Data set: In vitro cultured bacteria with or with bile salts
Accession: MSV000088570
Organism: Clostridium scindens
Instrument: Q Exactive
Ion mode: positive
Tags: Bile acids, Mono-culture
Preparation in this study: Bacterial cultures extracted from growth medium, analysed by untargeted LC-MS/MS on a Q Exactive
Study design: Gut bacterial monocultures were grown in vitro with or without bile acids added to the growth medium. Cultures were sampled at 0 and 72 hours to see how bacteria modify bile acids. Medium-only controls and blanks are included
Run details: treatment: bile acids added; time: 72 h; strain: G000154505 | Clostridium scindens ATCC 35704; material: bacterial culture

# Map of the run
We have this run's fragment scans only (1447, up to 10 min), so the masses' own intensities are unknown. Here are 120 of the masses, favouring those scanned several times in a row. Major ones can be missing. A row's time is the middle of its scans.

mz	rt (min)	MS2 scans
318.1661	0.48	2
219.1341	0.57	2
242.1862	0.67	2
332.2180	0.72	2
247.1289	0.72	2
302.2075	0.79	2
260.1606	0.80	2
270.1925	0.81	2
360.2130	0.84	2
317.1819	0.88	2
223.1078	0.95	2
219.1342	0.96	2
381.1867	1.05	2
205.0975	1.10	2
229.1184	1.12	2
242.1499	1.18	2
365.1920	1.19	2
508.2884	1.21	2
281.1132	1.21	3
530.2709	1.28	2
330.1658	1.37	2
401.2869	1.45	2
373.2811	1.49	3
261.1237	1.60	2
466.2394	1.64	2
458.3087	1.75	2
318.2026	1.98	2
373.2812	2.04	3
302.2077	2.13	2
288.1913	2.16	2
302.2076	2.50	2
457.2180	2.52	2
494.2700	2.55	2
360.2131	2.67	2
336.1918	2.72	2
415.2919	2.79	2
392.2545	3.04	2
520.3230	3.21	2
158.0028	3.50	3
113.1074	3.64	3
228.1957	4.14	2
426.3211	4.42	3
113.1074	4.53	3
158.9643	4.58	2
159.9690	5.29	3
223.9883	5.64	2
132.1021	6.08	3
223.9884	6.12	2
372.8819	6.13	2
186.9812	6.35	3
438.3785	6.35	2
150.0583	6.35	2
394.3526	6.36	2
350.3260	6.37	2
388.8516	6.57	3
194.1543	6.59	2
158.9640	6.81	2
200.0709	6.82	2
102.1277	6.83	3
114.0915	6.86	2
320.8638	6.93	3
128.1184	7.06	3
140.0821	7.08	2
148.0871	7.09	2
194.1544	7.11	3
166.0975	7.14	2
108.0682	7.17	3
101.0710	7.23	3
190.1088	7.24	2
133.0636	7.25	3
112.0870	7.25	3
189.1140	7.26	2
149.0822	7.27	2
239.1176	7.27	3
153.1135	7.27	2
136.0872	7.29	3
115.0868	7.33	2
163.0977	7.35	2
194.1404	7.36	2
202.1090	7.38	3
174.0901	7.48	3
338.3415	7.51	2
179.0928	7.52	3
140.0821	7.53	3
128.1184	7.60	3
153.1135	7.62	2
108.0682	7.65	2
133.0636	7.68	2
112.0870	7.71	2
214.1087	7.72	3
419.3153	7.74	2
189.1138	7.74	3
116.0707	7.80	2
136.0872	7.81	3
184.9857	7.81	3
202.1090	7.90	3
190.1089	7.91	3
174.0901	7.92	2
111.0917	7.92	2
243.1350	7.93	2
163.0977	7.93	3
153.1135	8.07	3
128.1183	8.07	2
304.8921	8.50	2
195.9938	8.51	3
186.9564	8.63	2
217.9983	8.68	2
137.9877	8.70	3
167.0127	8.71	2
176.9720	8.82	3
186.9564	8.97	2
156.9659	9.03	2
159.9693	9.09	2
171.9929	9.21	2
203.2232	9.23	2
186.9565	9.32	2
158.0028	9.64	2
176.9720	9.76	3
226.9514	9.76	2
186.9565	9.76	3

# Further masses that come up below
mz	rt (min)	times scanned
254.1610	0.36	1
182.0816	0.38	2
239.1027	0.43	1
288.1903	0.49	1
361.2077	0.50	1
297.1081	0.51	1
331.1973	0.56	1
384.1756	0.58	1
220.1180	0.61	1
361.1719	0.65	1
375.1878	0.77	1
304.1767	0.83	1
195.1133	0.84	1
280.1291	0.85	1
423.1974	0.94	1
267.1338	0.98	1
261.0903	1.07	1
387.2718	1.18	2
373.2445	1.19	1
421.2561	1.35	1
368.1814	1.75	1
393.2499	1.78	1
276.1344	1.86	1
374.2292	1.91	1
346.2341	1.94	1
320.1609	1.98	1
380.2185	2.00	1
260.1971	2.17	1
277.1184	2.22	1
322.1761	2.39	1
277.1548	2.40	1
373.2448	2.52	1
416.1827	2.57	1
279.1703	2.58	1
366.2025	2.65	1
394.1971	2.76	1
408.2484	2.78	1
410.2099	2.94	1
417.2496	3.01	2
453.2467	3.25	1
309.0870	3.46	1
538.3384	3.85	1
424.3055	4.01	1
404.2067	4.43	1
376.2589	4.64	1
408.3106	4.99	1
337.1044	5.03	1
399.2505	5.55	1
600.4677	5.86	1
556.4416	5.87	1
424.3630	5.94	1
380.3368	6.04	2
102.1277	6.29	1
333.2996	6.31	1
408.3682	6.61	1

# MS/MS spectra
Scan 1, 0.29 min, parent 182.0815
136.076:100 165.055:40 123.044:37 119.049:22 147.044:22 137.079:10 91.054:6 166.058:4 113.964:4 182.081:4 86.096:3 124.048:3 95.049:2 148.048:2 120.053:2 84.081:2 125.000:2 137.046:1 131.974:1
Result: [M+H]+, C9H11NO3, NC(Cc1ccc(O)cc1)C(=O)O, Tyrosine [level 2] Regioisomers cannot be ruled out by MS2.
Peak assignments:
182.081: precursor
165.055: C9H9O3+
147.044: C9H7O2+
136.076: C8H10NO+
123.044: C7H7O2+
119.049: C8H7O+
95.049: C6H7O+
91.054: C7H7+

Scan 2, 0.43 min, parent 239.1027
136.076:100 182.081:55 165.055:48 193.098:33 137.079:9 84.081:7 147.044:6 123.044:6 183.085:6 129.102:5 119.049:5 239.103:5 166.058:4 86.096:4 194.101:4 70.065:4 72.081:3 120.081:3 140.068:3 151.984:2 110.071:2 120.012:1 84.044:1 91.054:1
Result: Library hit: Gly-Tyr; C11H14N2O4; [M+H]+; NCC(=O)NC(Cc1ccc(O)cc1)C(=O)O.
Peak assignments:
239.103: precursor
193.098: C10H13N2O2+
182.081: C9H12NO3+ (piece *NC(Cc1ccc(O)cc1)C(=O)O)
165.055: C9H9O3+ (piece *C(Cc1ccc(O)cc1)C(=O)O)
147.044: C9H7O2+
136.076: C8H10NO+ tyrosine immonium
123.044: C7H7O2+
120.081: C8H10N+ phenylalanine immonium
119.049: C8H7O+
91.054: C7H7+ benzyl/tropylium
86.096: C5H12N+
84.081: C5H10N+
72.081: C4H10N+
70.065: C4H8N+

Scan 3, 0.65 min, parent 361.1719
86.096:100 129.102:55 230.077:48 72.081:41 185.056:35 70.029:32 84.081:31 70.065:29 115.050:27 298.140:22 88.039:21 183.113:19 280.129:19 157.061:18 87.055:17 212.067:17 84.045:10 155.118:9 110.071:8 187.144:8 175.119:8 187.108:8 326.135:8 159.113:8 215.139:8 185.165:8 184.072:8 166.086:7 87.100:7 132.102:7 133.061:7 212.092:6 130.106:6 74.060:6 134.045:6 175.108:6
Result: Tentatively Leu-Asn-Asp, CC(C)CC(N)C(=O)NC(CC(N)=O)C(=O)NC(CC(=O)O)C(=O)O or a related isomer (C14H24N4O7, [M+H]+).
Peak assignments:
326.135: C14H20N3O6+
298.140: C13H20N3O5+
280.129: C13H18N3O4+
230.077: C8H12N3O5+
215.139: C10H19N2O3+
212.092: C10H14NO4+
212.067: C8H10N3O4+
187.144: C9H19N2O2+
187.108: C8H15N2O3+
185.165: C10H21N2O+
185.056: C7H9N2O4+
184.072: C7H10N3O3+
183.113: C9H15N2O2+
175.119: C6H15N4O2+
175.108: C7H15N2O3+
166.086: C9H12NO2+
159.113: C7H15N2O2+
157.061: C6H9N2O3+
155.118: C8H15N2O+
134.045: C4H8NO4+
133.061: C4H9N2O3+
132.102: C6H14NO2+
129.102: C6H13N2O+
115.050: C4H7N2O2+
110.071: C5H8N3+
88.039: C3H6NO2+
87.055: C3H7N2O+
86.096: C5H12N+
84.081: C5H10N+
84.045: C4H6NO+
74.060: C3H8NO+
72.081: C4H10N+
70.065: C4H8N+
70.029: C3H4NO+

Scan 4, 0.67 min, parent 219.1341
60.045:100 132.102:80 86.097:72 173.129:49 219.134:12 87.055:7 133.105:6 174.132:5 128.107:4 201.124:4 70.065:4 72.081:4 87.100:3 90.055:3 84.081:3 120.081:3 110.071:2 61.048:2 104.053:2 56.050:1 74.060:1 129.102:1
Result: C9H18N2O4, seen as [M+H]+. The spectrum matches Serylleucine, CC(C)CC(NC(=O)C(N)CO)C(=O)O (MSI level 2). The isomer Ser-Ile (CCC(C)C(NC(=O)C(N)CO)C(=O)O) fits about as well.
Peak assignments:
219.134: precursor
201.124: C9H17N2O3+
173.129: C8H17N2O2+
132.102: C6H14NO2+
128.107: C7H14NO+
90.055: C3H8NO2+
87.055: C3H7N2O+
86.097: C5H12N+
72.081: C4H10N+
70.065: C4H8N+
60.045: C2H6NO+

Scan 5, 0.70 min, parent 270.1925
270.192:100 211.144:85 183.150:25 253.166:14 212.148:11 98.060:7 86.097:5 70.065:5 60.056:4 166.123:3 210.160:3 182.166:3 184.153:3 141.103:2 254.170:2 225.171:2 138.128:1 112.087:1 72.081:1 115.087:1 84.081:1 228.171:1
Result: Tentatively cyclo(L-Leu-Arg), CC(C)CC1NC(=O)C(CCCNC(=N)N)NC1=O or a related isomer (C12H23N5O2, [M+H]+). Class: Carboxylic acids and derivatives.
Peak assignments:
270.192: precursor
253.166: C12H21N4O2+
211.144: C11H19N2O2+
183.150: C10H19N2O+
166.123: C10H16NO+
98.060: C5H8NO+
86.097: C5H12N+
70.065: C4H8N+
Structure candidates for C12H23N5O2 [M+H]+, most likely first:
cyclo(L-Leu-Arg), CC(C)CC1NC(=O)C(CCCNC(=N)N)NC1=O: 0.36
CCC(C)C1NC(=O)C(CCCNC(=N)N)NC1=O (in silico): 0.08
none of these: 0.56

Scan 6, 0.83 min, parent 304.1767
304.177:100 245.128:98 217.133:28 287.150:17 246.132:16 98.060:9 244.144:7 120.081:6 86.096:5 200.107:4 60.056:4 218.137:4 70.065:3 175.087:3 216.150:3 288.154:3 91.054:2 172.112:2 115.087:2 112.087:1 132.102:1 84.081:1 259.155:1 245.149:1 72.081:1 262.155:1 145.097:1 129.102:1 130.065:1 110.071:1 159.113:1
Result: [M+H]+ of C15H21N5O2; probably N=C(N)NCCCC1NC(=O)C(Cc2ccccc2)NC1=O or a near isomer.
Peak assignments:
304.177: precursor
287.150: C15H19N4O2+
245.128: C14H17N2O2+
244.144: C14H18N3O+
217.133: C13H17N2O+
200.107: C13H14NO+
120.081: C8H10N+
98.060: C5H8NO+
86.096: C5H12N+

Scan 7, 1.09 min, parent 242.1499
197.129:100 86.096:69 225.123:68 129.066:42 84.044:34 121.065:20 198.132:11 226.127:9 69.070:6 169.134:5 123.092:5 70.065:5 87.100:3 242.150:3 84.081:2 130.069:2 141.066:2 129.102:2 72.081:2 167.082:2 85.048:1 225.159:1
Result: Tentatively CC(C)CC1NC(=O)C(CCC(N)=O)NC1=O or a related isomer (C11H19N3O3, [M+H]+).
Peak assignments:
242.150: precursor
225.123: C11H17N2O3+
197.129: C10H17N2O2+
169.134: C9H17N2O+
129.066: C5H9N2O2+
123.092: C7H11N2+
121.065: C8H9O+
86.096: C5H12N+
84.044: C4H6NO+
70.065: C4H8N+
69.070: C5H9+

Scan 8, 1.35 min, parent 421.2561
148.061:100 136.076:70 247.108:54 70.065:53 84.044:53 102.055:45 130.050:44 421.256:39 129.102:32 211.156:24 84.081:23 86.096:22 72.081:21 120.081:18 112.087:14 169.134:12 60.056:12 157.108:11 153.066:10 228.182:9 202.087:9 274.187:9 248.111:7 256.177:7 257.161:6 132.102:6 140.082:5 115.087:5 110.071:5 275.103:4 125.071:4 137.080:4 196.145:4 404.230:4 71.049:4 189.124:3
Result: Tentatively Arg-Val-Phe, CC(C)C(NC(=O)C(N)CCCN=C(N)N)C(=O)NC(Cc1ccccc1)C(=O)O or a related isomer (C20H32N6O4, [M+H]+).
Peak assignments:
421.256: precursor
275.103: C14H15N2O4+
274.187: C11H24N5O3+
257.161: C11H21N4O3+
256.177: C11H22N5O2+
247.108: C13H15N2O3+
228.182: C10H22N5O+
211.156: C10H19N4O+
202.087: C12H12NO2+
169.134: C9H17N2O+
157.108: C6H13N4O+
153.066: C7H9N2O2+
148.061: C5H10NO4+
140.082: C6H10N3O+
136.076: C8H10NO+
132.102: C6H14NO2+
130.050: C5H8NO3+
129.102: C6H13N2O+
120.081: C8H10N+
115.087: C5H11N2O+
112.087: C5H10N3+
110.071: C5H8N3+
102.055: C4H8NO2+
86.096: C5H12N+
84.081: C5H10N+
84.044: C4H6NO+
72.081: C4H10N+
70.065: C4H8N+
Structure candidates for C20H32N6O4 [M+H]+, most likely first:
Arg-Val-Phe, CC(C)C(NC(=O)C(N)CCCN=C(N)N)C(=O)NC(Cc1ccccc1)C(=O)O: 0.42
none of these: 0.58

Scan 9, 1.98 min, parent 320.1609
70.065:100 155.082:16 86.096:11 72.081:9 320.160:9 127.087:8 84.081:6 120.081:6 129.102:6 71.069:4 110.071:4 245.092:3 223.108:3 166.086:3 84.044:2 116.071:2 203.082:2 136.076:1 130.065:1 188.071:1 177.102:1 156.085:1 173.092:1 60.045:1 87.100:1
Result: Tentatively Pro-Gly-Phe, O=C(CNC(=O)C1CCCN1)NC(Cc1ccccc1)C(=O)O or a related isomer (C16H21N3O4, [M+H]+).
Peak assignments:
320.160: precursor
155.082: C7H11N2O2+
129.102: C6H13N2O+
127.087: C6H11N2O+
120.081: C8H10N+
86.096: C5H12N+
84.081: C5H10N+
72.081: C4H10N+
70.065: C4H8N+

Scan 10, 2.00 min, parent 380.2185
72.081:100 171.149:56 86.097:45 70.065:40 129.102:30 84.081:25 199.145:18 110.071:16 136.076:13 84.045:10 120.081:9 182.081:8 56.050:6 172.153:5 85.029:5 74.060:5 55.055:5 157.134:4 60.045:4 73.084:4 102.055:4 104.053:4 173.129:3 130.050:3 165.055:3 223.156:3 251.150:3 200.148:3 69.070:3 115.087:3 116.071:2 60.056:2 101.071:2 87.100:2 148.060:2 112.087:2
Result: Tentatively Val-Val-Tyr, CC(C)C(N)C(=O)NC(C(=O)NC(Cc1ccc(O)cc1)C(=O)O)C(C)C or a related isomer (C19H29N3O5, [M+H]+).
Peak assignments:
199.145: C10H19N2O2+
182.081: C9H12NO3+
171.149: C9H19N2O+
157.134: C8H17N2O+
136.076: C8H10NO+
129.102: C6H13N2O+
120.081: C8H10N+
110.071: C5H8N3+
102.055: C4H8NO2+
86.097: C5H12N+
85.029: C4H5O2+
84.081: C5H10N+
84.045: C4H6NO+
74.060: C3H8NO+
72.081: C4H10N+
70.065: C4H8N+
60.045: C2H6NO+
56.050: C3H6N+
55.055: C4H7+

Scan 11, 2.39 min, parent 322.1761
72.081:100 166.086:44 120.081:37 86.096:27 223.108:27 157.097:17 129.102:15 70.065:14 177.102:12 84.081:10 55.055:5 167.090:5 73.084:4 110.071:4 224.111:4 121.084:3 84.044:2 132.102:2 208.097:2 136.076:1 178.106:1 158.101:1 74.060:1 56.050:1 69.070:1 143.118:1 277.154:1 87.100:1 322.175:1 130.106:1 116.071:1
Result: Tentatively Val-Gly-Phe, CC(C)C(N)C(=O)NCC(=O)NC(Cc1ccccc1)C(=O)O or a related isomer (C16H23N3O4, [M+H]+).
Peak assignments:
322.175: precursor
223.108: C11H15N2O3+
177.102: C10H13N2O+
166.086: C9H12NO2+
157.097: C7H13N2O2+
129.102: C6H13N2O+
120.081: C8H10N+
110.071: C5H8N3+
86.096: C5H12N+
84.081: C5H10N+
72.081: C4H10N+
70.065: C4H8N+
55.055: C4H7+

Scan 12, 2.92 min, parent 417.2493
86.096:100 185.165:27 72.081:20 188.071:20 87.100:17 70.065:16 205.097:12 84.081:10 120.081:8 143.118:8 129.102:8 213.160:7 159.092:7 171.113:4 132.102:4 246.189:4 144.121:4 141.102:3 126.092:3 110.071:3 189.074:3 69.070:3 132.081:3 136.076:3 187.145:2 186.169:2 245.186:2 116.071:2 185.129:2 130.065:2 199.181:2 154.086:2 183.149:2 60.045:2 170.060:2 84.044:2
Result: Tentatively CCC(C)C(N)C(=O)NC(C(=O)NC(Cc1c[nH]c2ccccc12)C(=O)O)C(C)C or a related isomer (C22H32N4O4, [M+H]+). Class: Polypeptides.
Peak assignments:
213.160: C11H21N2O2+
205.097: C11H13N2O2+
188.071: C11H10NO2+
185.165: C10H21N2O+
159.092: C10H11N2+
143.118: C7H15N2O+
129.102: C6H13N2O+
120.081: C8H10N+
86.096: C5H12N+
84.081: C5H10N+
72.081: C4H10N+
70.065: C4H8N+
Structure candidates for C22H32N4O4 [M+H]+, most likely first:
CCC(C)C(N)C(=O)NC(C(=O)NC(Cc1c[nH]c2ccccc12)C(=O)O)C(C)C: 0.15
CCC(C)C(NC(=O)C(N)C(C)C)C(=O)NC(Cc1c[nH]c2ccccc12)C(=O)O: 0.08
CC(C)CC(N)C(=O)NC(C(=O)NC(Cc1c[nH]c2ccccc12)C(=O)O)C(C)C: 0.08
none of these: 0.69

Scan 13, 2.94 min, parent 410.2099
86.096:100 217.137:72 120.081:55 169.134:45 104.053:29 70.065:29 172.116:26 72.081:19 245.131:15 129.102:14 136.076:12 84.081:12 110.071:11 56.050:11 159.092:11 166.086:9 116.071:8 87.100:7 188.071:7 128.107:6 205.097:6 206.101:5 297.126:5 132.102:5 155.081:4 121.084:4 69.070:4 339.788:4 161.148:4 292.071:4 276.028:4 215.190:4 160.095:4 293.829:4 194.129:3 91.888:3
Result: Tentatively Ile-Met-Phe, CCC(C)C(N)C(=O)NC(CCSC)C(=O)NC(Cc1ccccc1)C(=O)O or a related isomer (C20H31N3O4S, [M+H]+).
Peak assignments:
297.126: C14H21N2O3S+
245.131: C11H21N2O2S+
217.137: C10H21N2OS+
206.101: C12H16NS+
205.097: C11H13N2O2+
188.071: C11H10NO2+
172.116: C9H18NS+
169.134: C9H17N2O+
166.086: C9H12NO2+
159.092: C10H11N2+
155.081: C7H11N2O2+
136.076: C8H10NO+
132.102: C6H14NO2+
129.102: C6H13N2O+
128.107: C7H14NO+
120.081: C8H10N+
116.071: C5H10NO2+
110.071: C5H8N3+
104.053: C4H10NS+
86.096: C5H12N+
84.081: C5H10N+
72.081: C4H10N+
70.065: C4H8N+
69.070: C5H9+
56.050: C3H6N+
Structure candidates for C20H31N3O4S [M+H]+, most likely first:
Ile-Met-Phe, CCC(C)C(N)C(=O)NC(CCSC)C(=O)NC(Cc1ccccc1)C(=O)O: 0.12
Leu-Met-Phe, CSCCC(NC(=O)C(N)CC(C)C)C(=O)NC(Cc1ccccc1)C(=O)O: 0.07
none of these: 0.81

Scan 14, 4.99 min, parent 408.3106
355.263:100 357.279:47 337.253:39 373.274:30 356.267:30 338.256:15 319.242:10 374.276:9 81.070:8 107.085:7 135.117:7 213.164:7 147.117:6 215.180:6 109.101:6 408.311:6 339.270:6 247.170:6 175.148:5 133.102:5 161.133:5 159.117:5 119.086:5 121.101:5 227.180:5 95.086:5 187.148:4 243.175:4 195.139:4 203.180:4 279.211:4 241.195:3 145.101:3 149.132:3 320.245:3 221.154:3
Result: Tentatively 7alpha-hydroxy-3-oxo-5beta-cholan-24-oate, CC(CCC(=O)O)C1CCC2C3C(O)CC4CC(=O)CCC4(C)C3CCC12C or a related isomer (C24H38O4, [M+NH4]+).
Peak assignments:
408.311: precursor
373.274: C24H37O3+
355.263: C24H35O2+
337.253: C24H33O+
319.242: C24H31+
247.170: C16H23O2+
215.180: C16H23+
213.164: C16H21+
175.148: C13H19+
161.133: C12H17+
159.117: C12H15+
147.117: C11H15+
135.117: C10H15+
133.102: C10H13+
121.101: C9H13+
119.086: C9H11+
109.101: C8H13+
107.085: C8H11+
95.086: C7H11+
81.070: C6H9+
Structure candidates for C24H38O4 [M+NH4]+, most likely first:
7alpha-hydroxy-3-oxo-5beta-cholan-24-oate, CC(CCC(=O)O)C1CCC2C3C(O)CC4CC(=O)CCC4(C)C3CCC12C: 0.41
12alpha-hydroxy-3-oxo-5beta-cholan-24-oate, CC(CCC(=O)O)C1CCC2C3CCC4CC(=O)CCC4(C)C3CC(O)C12C: 0.24
3beta-Hydroxy-11-oxo-5beta-cholan-24-oic Acid, CC(CCC(=O)O)C1CCC2C3CCC4CC(O)CCC4(C)C3C(=O)CC12C: 0.06
CC(CCC(=O)O)C1CCC2C3CC(=O)C4CC(O)CCC4(C)C3CCC12C: 0.05
none of these: 0.24

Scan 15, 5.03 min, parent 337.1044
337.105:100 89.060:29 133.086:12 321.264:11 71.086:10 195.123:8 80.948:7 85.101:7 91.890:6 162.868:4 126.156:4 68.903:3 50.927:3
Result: Likely Diethylene glycol dibenzoate, O=C(OCCOCCOC(=O)c1ccccc1)c1ccccc1 (C18H18O5, [M+Na]+). This ion alone may not settle the call.
Peak assignments:
337.105: precursor
85.101: C6H13+
71.086: C5H11+

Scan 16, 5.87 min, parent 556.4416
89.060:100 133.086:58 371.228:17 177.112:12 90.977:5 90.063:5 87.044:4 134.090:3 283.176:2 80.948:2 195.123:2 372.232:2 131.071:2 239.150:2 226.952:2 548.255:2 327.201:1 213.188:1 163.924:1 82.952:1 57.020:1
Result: [M+NH4]+ of C28H58O9; probably Octaethylene glycol monododecyl ether, CCCCCCCCCCCCOCCOCCOCCOCCOCCOCCOCCOCCO or a near isomer.
Peak assignments:
371.228: C16H35O9+
177.112: C8H17O4+
133.086: C6H13O3+
89.060: C4H9O2+
87.044: C4H7O2+

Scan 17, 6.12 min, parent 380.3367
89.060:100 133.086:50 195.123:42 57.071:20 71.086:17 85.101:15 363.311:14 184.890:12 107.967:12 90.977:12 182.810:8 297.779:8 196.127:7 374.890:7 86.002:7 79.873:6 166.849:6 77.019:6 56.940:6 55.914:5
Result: [M+NH4]+ of C20H42O5; probably 3,6,9,12-Tetraoxatetracosan-1-ol, CCCCCCCCCCCCOCCOCCOCCOCCO or a near isomer.
Peak assignments:
363.311: C20H43O5+
195.123: C8H19O5+
85.101: C6H13+
71.086: C5H11+
57.071: C4H9+

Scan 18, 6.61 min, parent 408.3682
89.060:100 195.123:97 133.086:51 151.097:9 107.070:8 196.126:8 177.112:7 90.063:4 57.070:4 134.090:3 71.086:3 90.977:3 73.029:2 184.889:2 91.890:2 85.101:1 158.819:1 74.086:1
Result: Tentatively 2-[2-[2-(2-tetradecoxyethoxy)ethoxy]ethoxy]ethanol, CCCCCCCCCCCCCCOCCOCCOCCOCCO or a related isomer (C22H46O5, [M+NH4]+).
Peak assignments:
195.123: C8H19O5+
151.097: C6H15O4+
107.070: C4H11O3+

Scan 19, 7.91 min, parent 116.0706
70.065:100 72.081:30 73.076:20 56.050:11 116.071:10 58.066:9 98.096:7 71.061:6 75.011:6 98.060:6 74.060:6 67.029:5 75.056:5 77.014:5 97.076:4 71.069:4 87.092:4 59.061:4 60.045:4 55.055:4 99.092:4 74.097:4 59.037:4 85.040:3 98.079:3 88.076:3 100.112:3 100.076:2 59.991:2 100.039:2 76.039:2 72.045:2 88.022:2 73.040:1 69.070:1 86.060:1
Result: Likely Proline, O=C(O)C1CCCN1 (C5H9NO2, [M+H]+).
Peak assignments:
116.071: precursor
98.060: C5H8NO+
74.060: C3H8NO+
72.081: C4H10N+
70.065: C4H8N+ pyrrolinium (proline/pyrrolidine immonium)
58.066: C3H8N+
56.050: C3H6N+
Structure candidates for C5H9NO2 [M+H]+, most likely first:
Proline, O=C(O)C1CCCN1: 0.71
2-(prop-1-enylamino)acetic acid, CC=CNCC(=O)O: 0.05
none of these: 0.24

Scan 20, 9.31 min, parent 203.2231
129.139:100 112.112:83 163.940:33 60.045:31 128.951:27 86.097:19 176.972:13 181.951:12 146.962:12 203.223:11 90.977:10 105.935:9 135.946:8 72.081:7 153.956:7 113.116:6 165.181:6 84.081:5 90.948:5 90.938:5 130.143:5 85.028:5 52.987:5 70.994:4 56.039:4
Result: Likely Spermine, NCCCNCCCCNCCCN (C10H26N4, [M+H]+). Some main peaks are unassigned, so the spectrum may be mixed.

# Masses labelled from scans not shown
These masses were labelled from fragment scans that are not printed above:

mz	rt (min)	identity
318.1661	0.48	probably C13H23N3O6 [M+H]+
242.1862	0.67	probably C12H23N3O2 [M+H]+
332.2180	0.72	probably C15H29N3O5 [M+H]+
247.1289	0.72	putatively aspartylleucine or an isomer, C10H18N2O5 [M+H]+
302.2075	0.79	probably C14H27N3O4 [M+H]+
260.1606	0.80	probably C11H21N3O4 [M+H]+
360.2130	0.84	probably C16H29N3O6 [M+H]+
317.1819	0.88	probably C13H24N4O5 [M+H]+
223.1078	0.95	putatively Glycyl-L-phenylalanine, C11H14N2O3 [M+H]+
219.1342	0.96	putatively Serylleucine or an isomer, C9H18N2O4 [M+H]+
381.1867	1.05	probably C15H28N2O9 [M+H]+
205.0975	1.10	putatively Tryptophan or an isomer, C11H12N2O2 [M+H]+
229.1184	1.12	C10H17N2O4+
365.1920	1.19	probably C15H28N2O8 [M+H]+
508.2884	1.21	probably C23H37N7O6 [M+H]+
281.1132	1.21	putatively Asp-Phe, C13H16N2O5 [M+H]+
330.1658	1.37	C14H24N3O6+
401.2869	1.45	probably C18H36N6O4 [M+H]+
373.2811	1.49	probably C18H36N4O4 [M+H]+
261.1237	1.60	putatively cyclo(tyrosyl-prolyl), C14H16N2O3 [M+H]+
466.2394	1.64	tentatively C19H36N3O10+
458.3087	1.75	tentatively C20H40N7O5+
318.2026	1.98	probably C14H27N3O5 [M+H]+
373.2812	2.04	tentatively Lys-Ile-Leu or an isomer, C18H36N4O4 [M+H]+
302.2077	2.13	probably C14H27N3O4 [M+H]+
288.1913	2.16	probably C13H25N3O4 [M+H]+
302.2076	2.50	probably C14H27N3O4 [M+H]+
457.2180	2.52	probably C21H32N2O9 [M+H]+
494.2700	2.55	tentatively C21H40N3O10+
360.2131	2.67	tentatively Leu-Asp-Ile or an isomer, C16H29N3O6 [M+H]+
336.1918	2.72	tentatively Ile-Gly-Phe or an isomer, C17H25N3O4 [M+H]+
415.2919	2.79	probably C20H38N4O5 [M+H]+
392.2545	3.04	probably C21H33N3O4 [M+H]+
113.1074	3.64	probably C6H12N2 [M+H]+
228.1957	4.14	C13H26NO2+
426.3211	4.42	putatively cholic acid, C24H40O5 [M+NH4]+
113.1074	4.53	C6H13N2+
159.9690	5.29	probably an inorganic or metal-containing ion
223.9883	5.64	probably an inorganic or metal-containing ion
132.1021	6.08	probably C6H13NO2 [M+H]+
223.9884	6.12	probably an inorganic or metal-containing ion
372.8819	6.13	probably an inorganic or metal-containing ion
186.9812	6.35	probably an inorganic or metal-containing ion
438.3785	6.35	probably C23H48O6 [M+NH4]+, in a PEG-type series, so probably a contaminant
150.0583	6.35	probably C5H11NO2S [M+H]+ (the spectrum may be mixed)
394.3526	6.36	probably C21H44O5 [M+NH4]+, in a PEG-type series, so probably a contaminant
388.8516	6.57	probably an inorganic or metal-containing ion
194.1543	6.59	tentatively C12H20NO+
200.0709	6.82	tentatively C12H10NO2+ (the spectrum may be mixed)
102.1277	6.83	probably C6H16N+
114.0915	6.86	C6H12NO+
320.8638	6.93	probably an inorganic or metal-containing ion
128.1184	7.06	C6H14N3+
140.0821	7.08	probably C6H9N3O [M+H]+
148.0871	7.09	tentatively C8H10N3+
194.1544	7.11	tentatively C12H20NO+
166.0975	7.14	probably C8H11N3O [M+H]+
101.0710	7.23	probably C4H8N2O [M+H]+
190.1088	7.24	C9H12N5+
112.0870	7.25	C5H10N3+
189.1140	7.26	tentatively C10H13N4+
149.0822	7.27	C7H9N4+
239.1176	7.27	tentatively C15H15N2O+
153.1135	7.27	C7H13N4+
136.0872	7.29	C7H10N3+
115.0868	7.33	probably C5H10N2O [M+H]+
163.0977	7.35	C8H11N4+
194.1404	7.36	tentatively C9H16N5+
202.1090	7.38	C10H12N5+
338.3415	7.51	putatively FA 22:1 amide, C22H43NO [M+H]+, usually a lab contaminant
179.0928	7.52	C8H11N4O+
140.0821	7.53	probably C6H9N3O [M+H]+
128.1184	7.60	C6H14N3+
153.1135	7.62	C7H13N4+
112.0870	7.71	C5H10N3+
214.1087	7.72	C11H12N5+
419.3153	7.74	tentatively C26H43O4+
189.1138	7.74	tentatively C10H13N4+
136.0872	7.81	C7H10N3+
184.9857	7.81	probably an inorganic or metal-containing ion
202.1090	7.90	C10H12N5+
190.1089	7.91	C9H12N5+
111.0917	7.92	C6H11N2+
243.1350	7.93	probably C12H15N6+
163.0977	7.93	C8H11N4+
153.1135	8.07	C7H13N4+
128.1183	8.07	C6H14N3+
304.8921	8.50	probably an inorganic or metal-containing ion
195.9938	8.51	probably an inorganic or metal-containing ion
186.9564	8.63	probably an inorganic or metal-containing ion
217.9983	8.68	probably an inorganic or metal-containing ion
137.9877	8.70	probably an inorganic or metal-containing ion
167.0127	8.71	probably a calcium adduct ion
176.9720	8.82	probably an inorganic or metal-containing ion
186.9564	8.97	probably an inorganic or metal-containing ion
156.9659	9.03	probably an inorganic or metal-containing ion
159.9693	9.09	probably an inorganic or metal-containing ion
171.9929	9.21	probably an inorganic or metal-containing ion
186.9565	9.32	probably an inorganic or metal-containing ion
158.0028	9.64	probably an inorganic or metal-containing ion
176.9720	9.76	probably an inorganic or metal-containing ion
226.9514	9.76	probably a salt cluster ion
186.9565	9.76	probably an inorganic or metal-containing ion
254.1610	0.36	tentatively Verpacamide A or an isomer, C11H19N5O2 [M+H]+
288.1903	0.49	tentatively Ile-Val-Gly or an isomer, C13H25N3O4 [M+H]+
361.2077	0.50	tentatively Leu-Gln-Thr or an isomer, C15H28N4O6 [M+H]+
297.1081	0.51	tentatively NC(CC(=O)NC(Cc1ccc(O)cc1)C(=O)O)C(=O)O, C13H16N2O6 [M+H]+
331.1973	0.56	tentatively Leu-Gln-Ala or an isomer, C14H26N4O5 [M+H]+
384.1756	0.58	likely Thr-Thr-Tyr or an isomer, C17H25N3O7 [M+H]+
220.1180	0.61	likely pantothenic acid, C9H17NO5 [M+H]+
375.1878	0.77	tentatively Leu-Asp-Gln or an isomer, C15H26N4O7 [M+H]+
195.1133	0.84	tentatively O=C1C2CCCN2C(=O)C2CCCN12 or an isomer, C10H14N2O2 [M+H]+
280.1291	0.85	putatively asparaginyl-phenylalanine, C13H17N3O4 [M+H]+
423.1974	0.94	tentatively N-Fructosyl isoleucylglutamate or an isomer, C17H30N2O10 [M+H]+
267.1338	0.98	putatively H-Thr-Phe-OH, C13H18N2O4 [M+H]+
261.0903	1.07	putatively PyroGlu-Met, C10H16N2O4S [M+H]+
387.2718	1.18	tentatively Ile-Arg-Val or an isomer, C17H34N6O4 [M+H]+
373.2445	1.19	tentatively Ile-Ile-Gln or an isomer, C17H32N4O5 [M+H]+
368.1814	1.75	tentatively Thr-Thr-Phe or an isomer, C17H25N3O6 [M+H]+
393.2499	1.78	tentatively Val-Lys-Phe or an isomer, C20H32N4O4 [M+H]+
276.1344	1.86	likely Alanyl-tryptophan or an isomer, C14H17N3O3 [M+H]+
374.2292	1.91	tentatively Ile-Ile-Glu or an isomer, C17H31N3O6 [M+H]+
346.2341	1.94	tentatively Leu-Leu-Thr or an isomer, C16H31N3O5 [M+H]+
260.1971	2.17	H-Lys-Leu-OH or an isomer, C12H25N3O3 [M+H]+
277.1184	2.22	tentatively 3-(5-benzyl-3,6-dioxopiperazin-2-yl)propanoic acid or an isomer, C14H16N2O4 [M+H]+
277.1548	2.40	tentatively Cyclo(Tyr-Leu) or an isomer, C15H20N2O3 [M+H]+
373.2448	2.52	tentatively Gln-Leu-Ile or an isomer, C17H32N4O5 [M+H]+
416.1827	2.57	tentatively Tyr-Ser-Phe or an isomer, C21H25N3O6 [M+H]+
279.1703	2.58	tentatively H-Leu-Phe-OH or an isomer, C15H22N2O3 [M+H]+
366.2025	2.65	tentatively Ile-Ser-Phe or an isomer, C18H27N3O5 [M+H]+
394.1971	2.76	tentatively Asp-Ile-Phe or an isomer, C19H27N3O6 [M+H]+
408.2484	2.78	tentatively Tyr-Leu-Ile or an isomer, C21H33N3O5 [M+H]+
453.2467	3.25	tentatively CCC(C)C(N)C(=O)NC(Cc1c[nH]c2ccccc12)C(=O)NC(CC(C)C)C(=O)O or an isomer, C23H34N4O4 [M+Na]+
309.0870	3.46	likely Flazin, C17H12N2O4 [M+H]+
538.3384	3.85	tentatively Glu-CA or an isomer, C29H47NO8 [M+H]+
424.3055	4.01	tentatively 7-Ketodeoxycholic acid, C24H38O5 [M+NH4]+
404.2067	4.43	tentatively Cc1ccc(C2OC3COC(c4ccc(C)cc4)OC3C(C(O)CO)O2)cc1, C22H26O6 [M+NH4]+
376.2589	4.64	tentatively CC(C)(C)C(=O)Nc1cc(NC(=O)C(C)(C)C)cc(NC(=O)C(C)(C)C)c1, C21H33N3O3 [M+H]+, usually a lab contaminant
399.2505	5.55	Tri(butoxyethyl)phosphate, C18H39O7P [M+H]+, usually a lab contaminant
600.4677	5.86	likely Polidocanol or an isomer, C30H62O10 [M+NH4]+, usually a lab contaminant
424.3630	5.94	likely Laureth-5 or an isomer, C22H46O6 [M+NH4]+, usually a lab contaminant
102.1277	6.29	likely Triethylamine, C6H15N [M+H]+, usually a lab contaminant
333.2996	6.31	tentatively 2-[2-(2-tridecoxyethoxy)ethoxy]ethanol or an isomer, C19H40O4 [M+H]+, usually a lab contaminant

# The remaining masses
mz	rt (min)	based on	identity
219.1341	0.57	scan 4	putatively Serylleucine or an isomer, C9H18N2O4 [M+H]+
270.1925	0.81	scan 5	tentatively cyclo(L-Leu-Arg) or an isomer, C12H23N5O2 [M+H]+
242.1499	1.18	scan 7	tentatively CC(C)CC1NC(=O)C(CCC(N)=O)NC1=O or an isomer, C11H19N3O3 [M+H]+
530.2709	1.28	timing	probably [M+Na]+ of the molecule that gives 508.2884 (C23H37N7O6)
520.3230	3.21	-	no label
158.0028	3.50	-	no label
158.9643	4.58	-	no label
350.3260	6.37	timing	probably [M+NH4]+ of the molecule that gives 333.2996 (tentatively 2-[2-(2-tridecoxyethoxy)ethoxy]ethanol or an isomer), usually a lab contaminant
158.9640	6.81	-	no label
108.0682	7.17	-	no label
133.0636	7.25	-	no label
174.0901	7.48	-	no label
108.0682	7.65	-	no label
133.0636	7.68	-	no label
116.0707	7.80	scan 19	likely Proline, C5H9NO2 [M+H]+
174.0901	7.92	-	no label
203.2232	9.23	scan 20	likely Spermine, C10H26N4 [M+H]+ (the spectrum may be mixed)
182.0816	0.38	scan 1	putatively Tyrosine, C9H11NO3 [M+H]+
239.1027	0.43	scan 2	putatively Gly-Tyr, C11H14N2O4 [M+H]+
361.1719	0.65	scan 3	tentatively Leu-Asn-Asp or an isomer, C14H24N4O7 [M+H]+
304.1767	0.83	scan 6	likely N=C(N)NCCCC1NC(=O)C(Cc2ccccc2)NC1=O or an isomer, C15H21N5O2 [M+H]+
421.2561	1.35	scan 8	tentatively Arg-Val-Phe or an isomer, C20H32N6O4 [M+H]+
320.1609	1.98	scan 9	tentatively Pro-Gly-Phe or an isomer, C16H21N3O4 [M+H]+
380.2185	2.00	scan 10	tentatively Val-Val-Tyr or an isomer, C19H29N3O5 [M+H]+
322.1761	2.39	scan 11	tentatively Val-Gly-Phe or an isomer, C16H23N3O4 [M+H]+
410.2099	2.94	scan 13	tentatively Ile-Met-Phe or an isomer, C20H31N3O4S [M+H]+
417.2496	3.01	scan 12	tentatively CCC(C)C(N)C(=O)NC(C(=O)NC(Cc1c[nH]c2ccccc12)C(=O)O)C(C)C or an isomer, C22H32N4O4 [M+H]+
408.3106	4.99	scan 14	tentatively 7alpha-hydroxy-3-oxo-5beta-cholan-24-oate or an isomer, C24H38O4 [M+NH4]+
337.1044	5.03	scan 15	likely Diethylene glycol dibenzoate, C18H18O5 [M+Na]+, usually a lab contaminant
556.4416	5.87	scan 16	likely Octaethylene glycol monododecyl ether or an isomer, C28H58O9 [M+NH4]+, usually a lab contaminant
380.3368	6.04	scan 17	likely 3,6,9,12-Tetraoxatetracosan-1-ol or an isomer, C20H42O5 [M+NH4]+, usually a lab contaminant
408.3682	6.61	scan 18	tentatively 2-[2-[2-(2-tetradecoxyethoxy)ethoxy]ethoxy]ethanol or an isomer, C22H46O5 [M+NH4]+, usually a lab contaminant

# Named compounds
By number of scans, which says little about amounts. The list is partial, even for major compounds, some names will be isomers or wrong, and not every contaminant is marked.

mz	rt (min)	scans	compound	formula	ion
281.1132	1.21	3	putatively Asp-Phe	C13H16N2O5	[M+H]+
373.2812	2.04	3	tentatively Lys-Ile-Leu or an isomer	C18H36N4O4	[M+H]+
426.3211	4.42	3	putatively cholic acid	C24H40O5	[M+NH4]+
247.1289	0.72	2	putatively aspartylleucine or an isomer	C10H18N2O5	[M+H]+
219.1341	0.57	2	putatively Serylleucine or an isomer	C9H18N2O4	[M+H]+
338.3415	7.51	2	putatively FA 22:1 amide, usually a lab contaminant	C22H43NO	[M+H]+
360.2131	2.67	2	tentatively Leu-Asp-Ile or an isomer	C16H29N3O6	[M+H]+
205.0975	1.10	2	putatively Tryptophan or an isomer	C11H12N2O2	[M+H]+
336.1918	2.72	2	tentatively Ile-Gly-Phe or an isomer	C17H25N3O4	[M+H]+
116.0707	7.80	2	likely Proline	C5H9NO2	[M+H]+
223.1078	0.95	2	putatively Glycyl-L-phenylalanine	C11H14N2O3	[M+H]+
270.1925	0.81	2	tentatively cyclo(L-Leu-Arg) or an isomer	C12H23N5O2	[M+H]+
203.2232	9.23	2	likely Spermine (the spectrum may be mixed)	C10H26N4	[M+H]+
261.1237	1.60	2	putatively cyclo(tyrosyl-prolyl)	C14H16N2O3	[M+H]+
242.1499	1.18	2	tentatively CC(C)CC1NC(=O)C(CCC(N)=O)NC1=O or an isomer	C11H19N3O3	[M+H]+
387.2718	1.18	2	tentatively Ile-Arg-Val or an isomer	C17H34N6O4	[M+H]+
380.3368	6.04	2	likely 3,6,9,12-Tetraoxatetracosan-1-ol or an isomer, usually a lab contaminant	C20H42O5	[M+NH4]+
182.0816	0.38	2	putatively Tyrosine	C9H11NO3	[M+H]+
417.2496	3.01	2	tentatively CCC(C)C(N)C(=O)NC(C(=O)NC(Cc1c[nH]c2ccccc12)C(=O)O)C(C)C or an isomer	C22H32N4O4	[M+H]+
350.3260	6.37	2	tentatively 2-[2-(2-tridecoxyethoxy)ethoxy]ethanol or an isomer, usually a lab contaminant	C19H40O4	probably [M+NH4]+
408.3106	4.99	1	tentatively 7alpha-hydroxy-3-oxo-5beta-cholan-24-oate or an isomer	C24H38O4	[M+NH4]+
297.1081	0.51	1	tentatively NC(CC(=O)NC(Cc1ccc(O)cc1)C(=O)O)C(=O)O	C13H16N2O6	[M+H]+
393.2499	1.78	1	tentatively Val-Lys-Phe or an isomer	C20H32N4O4	[M+H]+
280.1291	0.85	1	putatively asparaginyl-phenylalanine	C13H17N3O4	[M+H]+
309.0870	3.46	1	likely Flazin	C17H12N2O4	[M+H]+
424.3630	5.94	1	likely Laureth-5 or an isomer, usually a lab contaminant	C22H46O6	[M+NH4]+
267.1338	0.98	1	putatively H-Thr-Phe-OH	C13H18N2O4	[M+H]+
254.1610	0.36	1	tentatively Verpacamide A or an isomer	C11H19N5O2	[M+H]+
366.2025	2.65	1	tentatively Ile-Ser-Phe or an isomer	C18H27N3O5	[M+H]+
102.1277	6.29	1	likely Triethylamine, usually a lab contaminant	C6H15N	[M+H]+
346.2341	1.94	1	tentatively Leu-Leu-Thr or an isomer	C16H31N3O5	[M+H]+
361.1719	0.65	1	tentatively Leu-Asn-Asp or an isomer	C14H24N4O7	[M+H]+
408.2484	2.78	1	tentatively Tyr-Leu-Ile or an isomer	C21H33N3O5	[M+H]+
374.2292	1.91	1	tentatively Ile-Ile-Glu or an isomer	C17H31N3O6	[M+H]+
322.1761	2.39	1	tentatively Val-Gly-Phe or an isomer	C16H23N3O4	[M+H]+
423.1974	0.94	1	tentatively N-Fructosyl isoleucylglutamate or an isomer	C17H30N2O10	[M+H]+
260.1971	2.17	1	H-Lys-Leu-OH or an isomer	C12H25N3O3	[M+H]+
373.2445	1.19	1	tentatively Ile-Ile-Gln or an isomer	C17H32N4O5	[M+H]+
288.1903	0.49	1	tentatively Ile-Val-Gly or an isomer	C13H25N3O4	[M+H]+
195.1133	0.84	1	tentatively O=C1C2CCCN2C(=O)C2CCCN12 or an isomer	C10H14N2O2	[M+H]+
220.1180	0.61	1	likely pantothenic acid	C9H17NO5	[M+H]+
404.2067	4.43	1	tentatively Cc1ccc(C2OC3COC(c4ccc(C)cc4)OC3C(C(O)CO)O2)cc1	C22H26O6	[M+NH4]+
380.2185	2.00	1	tentatively Val-Val-Tyr or an isomer	C19H29N3O5	[M+H]+
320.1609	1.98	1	tentatively Pro-Gly-Phe or an isomer	C16H21N3O4	[M+H]+
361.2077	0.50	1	tentatively Leu-Gln-Thr or an isomer	C15H28N4O6	[M+H]+
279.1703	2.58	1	tentatively H-Leu-Phe-OH or an isomer	C15H22N2O3	[M+H]+
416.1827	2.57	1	tentatively Tyr-Ser-Phe or an isomer	C21H25N3O6	[M+H]+
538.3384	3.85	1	tentatively Glu-CA or an isomer	C29H47NO8	[M+H]+
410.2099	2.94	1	tentatively Ile-Met-Phe or an isomer	C20H31N3O4S	[M+H]+
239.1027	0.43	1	putatively Gly-Tyr	C11H14N2O4	[M+H]+
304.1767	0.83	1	likely N=C(N)NCCCC1NC(=O)C(Cc2ccccc2)NC1=O or an isomer	C15H21N5O2	[M+H]+
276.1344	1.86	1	likely Alanyl-tryptophan or an isomer	C14H17N3O3	[M+H]+
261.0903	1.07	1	putatively PyroGlu-Met	C10H16N2O4S	[M+H]+
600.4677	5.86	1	likely Polidocanol or an isomer, usually a lab contaminant	C30H62O10	[M+NH4]+
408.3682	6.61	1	tentatively 2-[2-[2-(2-tetradecoxyethoxy)ethoxy]ethoxy]ethanol or an isomer, usually a lab contaminant	C22H46O5	[M+NH4]+
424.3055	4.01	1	tentatively 7-Ketodeoxycholic acid	C24H38O5	[M+NH4]+
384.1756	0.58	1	likely Thr-Thr-Tyr or an isomer	C17H25N3O7	[M+H]+
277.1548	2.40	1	tentatively Cyclo(Tyr-Leu) or an isomer	C15H20N2O3	[M+H]+
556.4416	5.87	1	likely Octaethylene glycol monododecyl ether or an isomer, usually a lab contaminant	C28H58O9	[M+NH4]+
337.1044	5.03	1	likely Diethylene glycol dibenzoate, usually a lab contaminant	C18H18O5	[M+Na]+
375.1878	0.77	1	tentatively Leu-Asp-Gln or an isomer	C15H26N4O7	[M+H]+
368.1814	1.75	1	tentatively Thr-Thr-Phe or an isomer	C17H25N3O6	[M+H]+
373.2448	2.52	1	tentatively Gln-Leu-Ile or an isomer	C17H32N4O5	[M+H]+
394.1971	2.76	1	tentatively Asp-Ile-Phe or an isomer	C19H27N3O6	[M+H]+
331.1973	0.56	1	tentatively Leu-Gln-Ala or an isomer	C14H26N4O5	[M+H]+
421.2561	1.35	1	tentatively Arg-Val-Phe or an isomer	C20H32N6O4	[M+H]+
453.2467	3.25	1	tentatively CCC(C)C(N)C(=O)NC(Cc1c[nH]c2ccccc12)C(=O)NC(CC(C)C)C(=O)O or an isomer	C23H34N4O4	[M+Na]+
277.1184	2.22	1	tentatively 3-(5-benzyl-3,6-dioxopiperazin-2-yl)propanoic acid or an isomer	C14H16N2O4	[M+H]+
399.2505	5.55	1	Tri(butoxyethyl)phosphate, usually a lab contaminant	C18H39O7P	[M+H]+
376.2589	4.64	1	tentatively CC(C)(C)C(=O)Nc1cc(NC(=O)C(C)(C)C)cc(NC(=O)C(C)(C)C)c1, usually a lab contaminant	C21H33N3O3	[M+H]+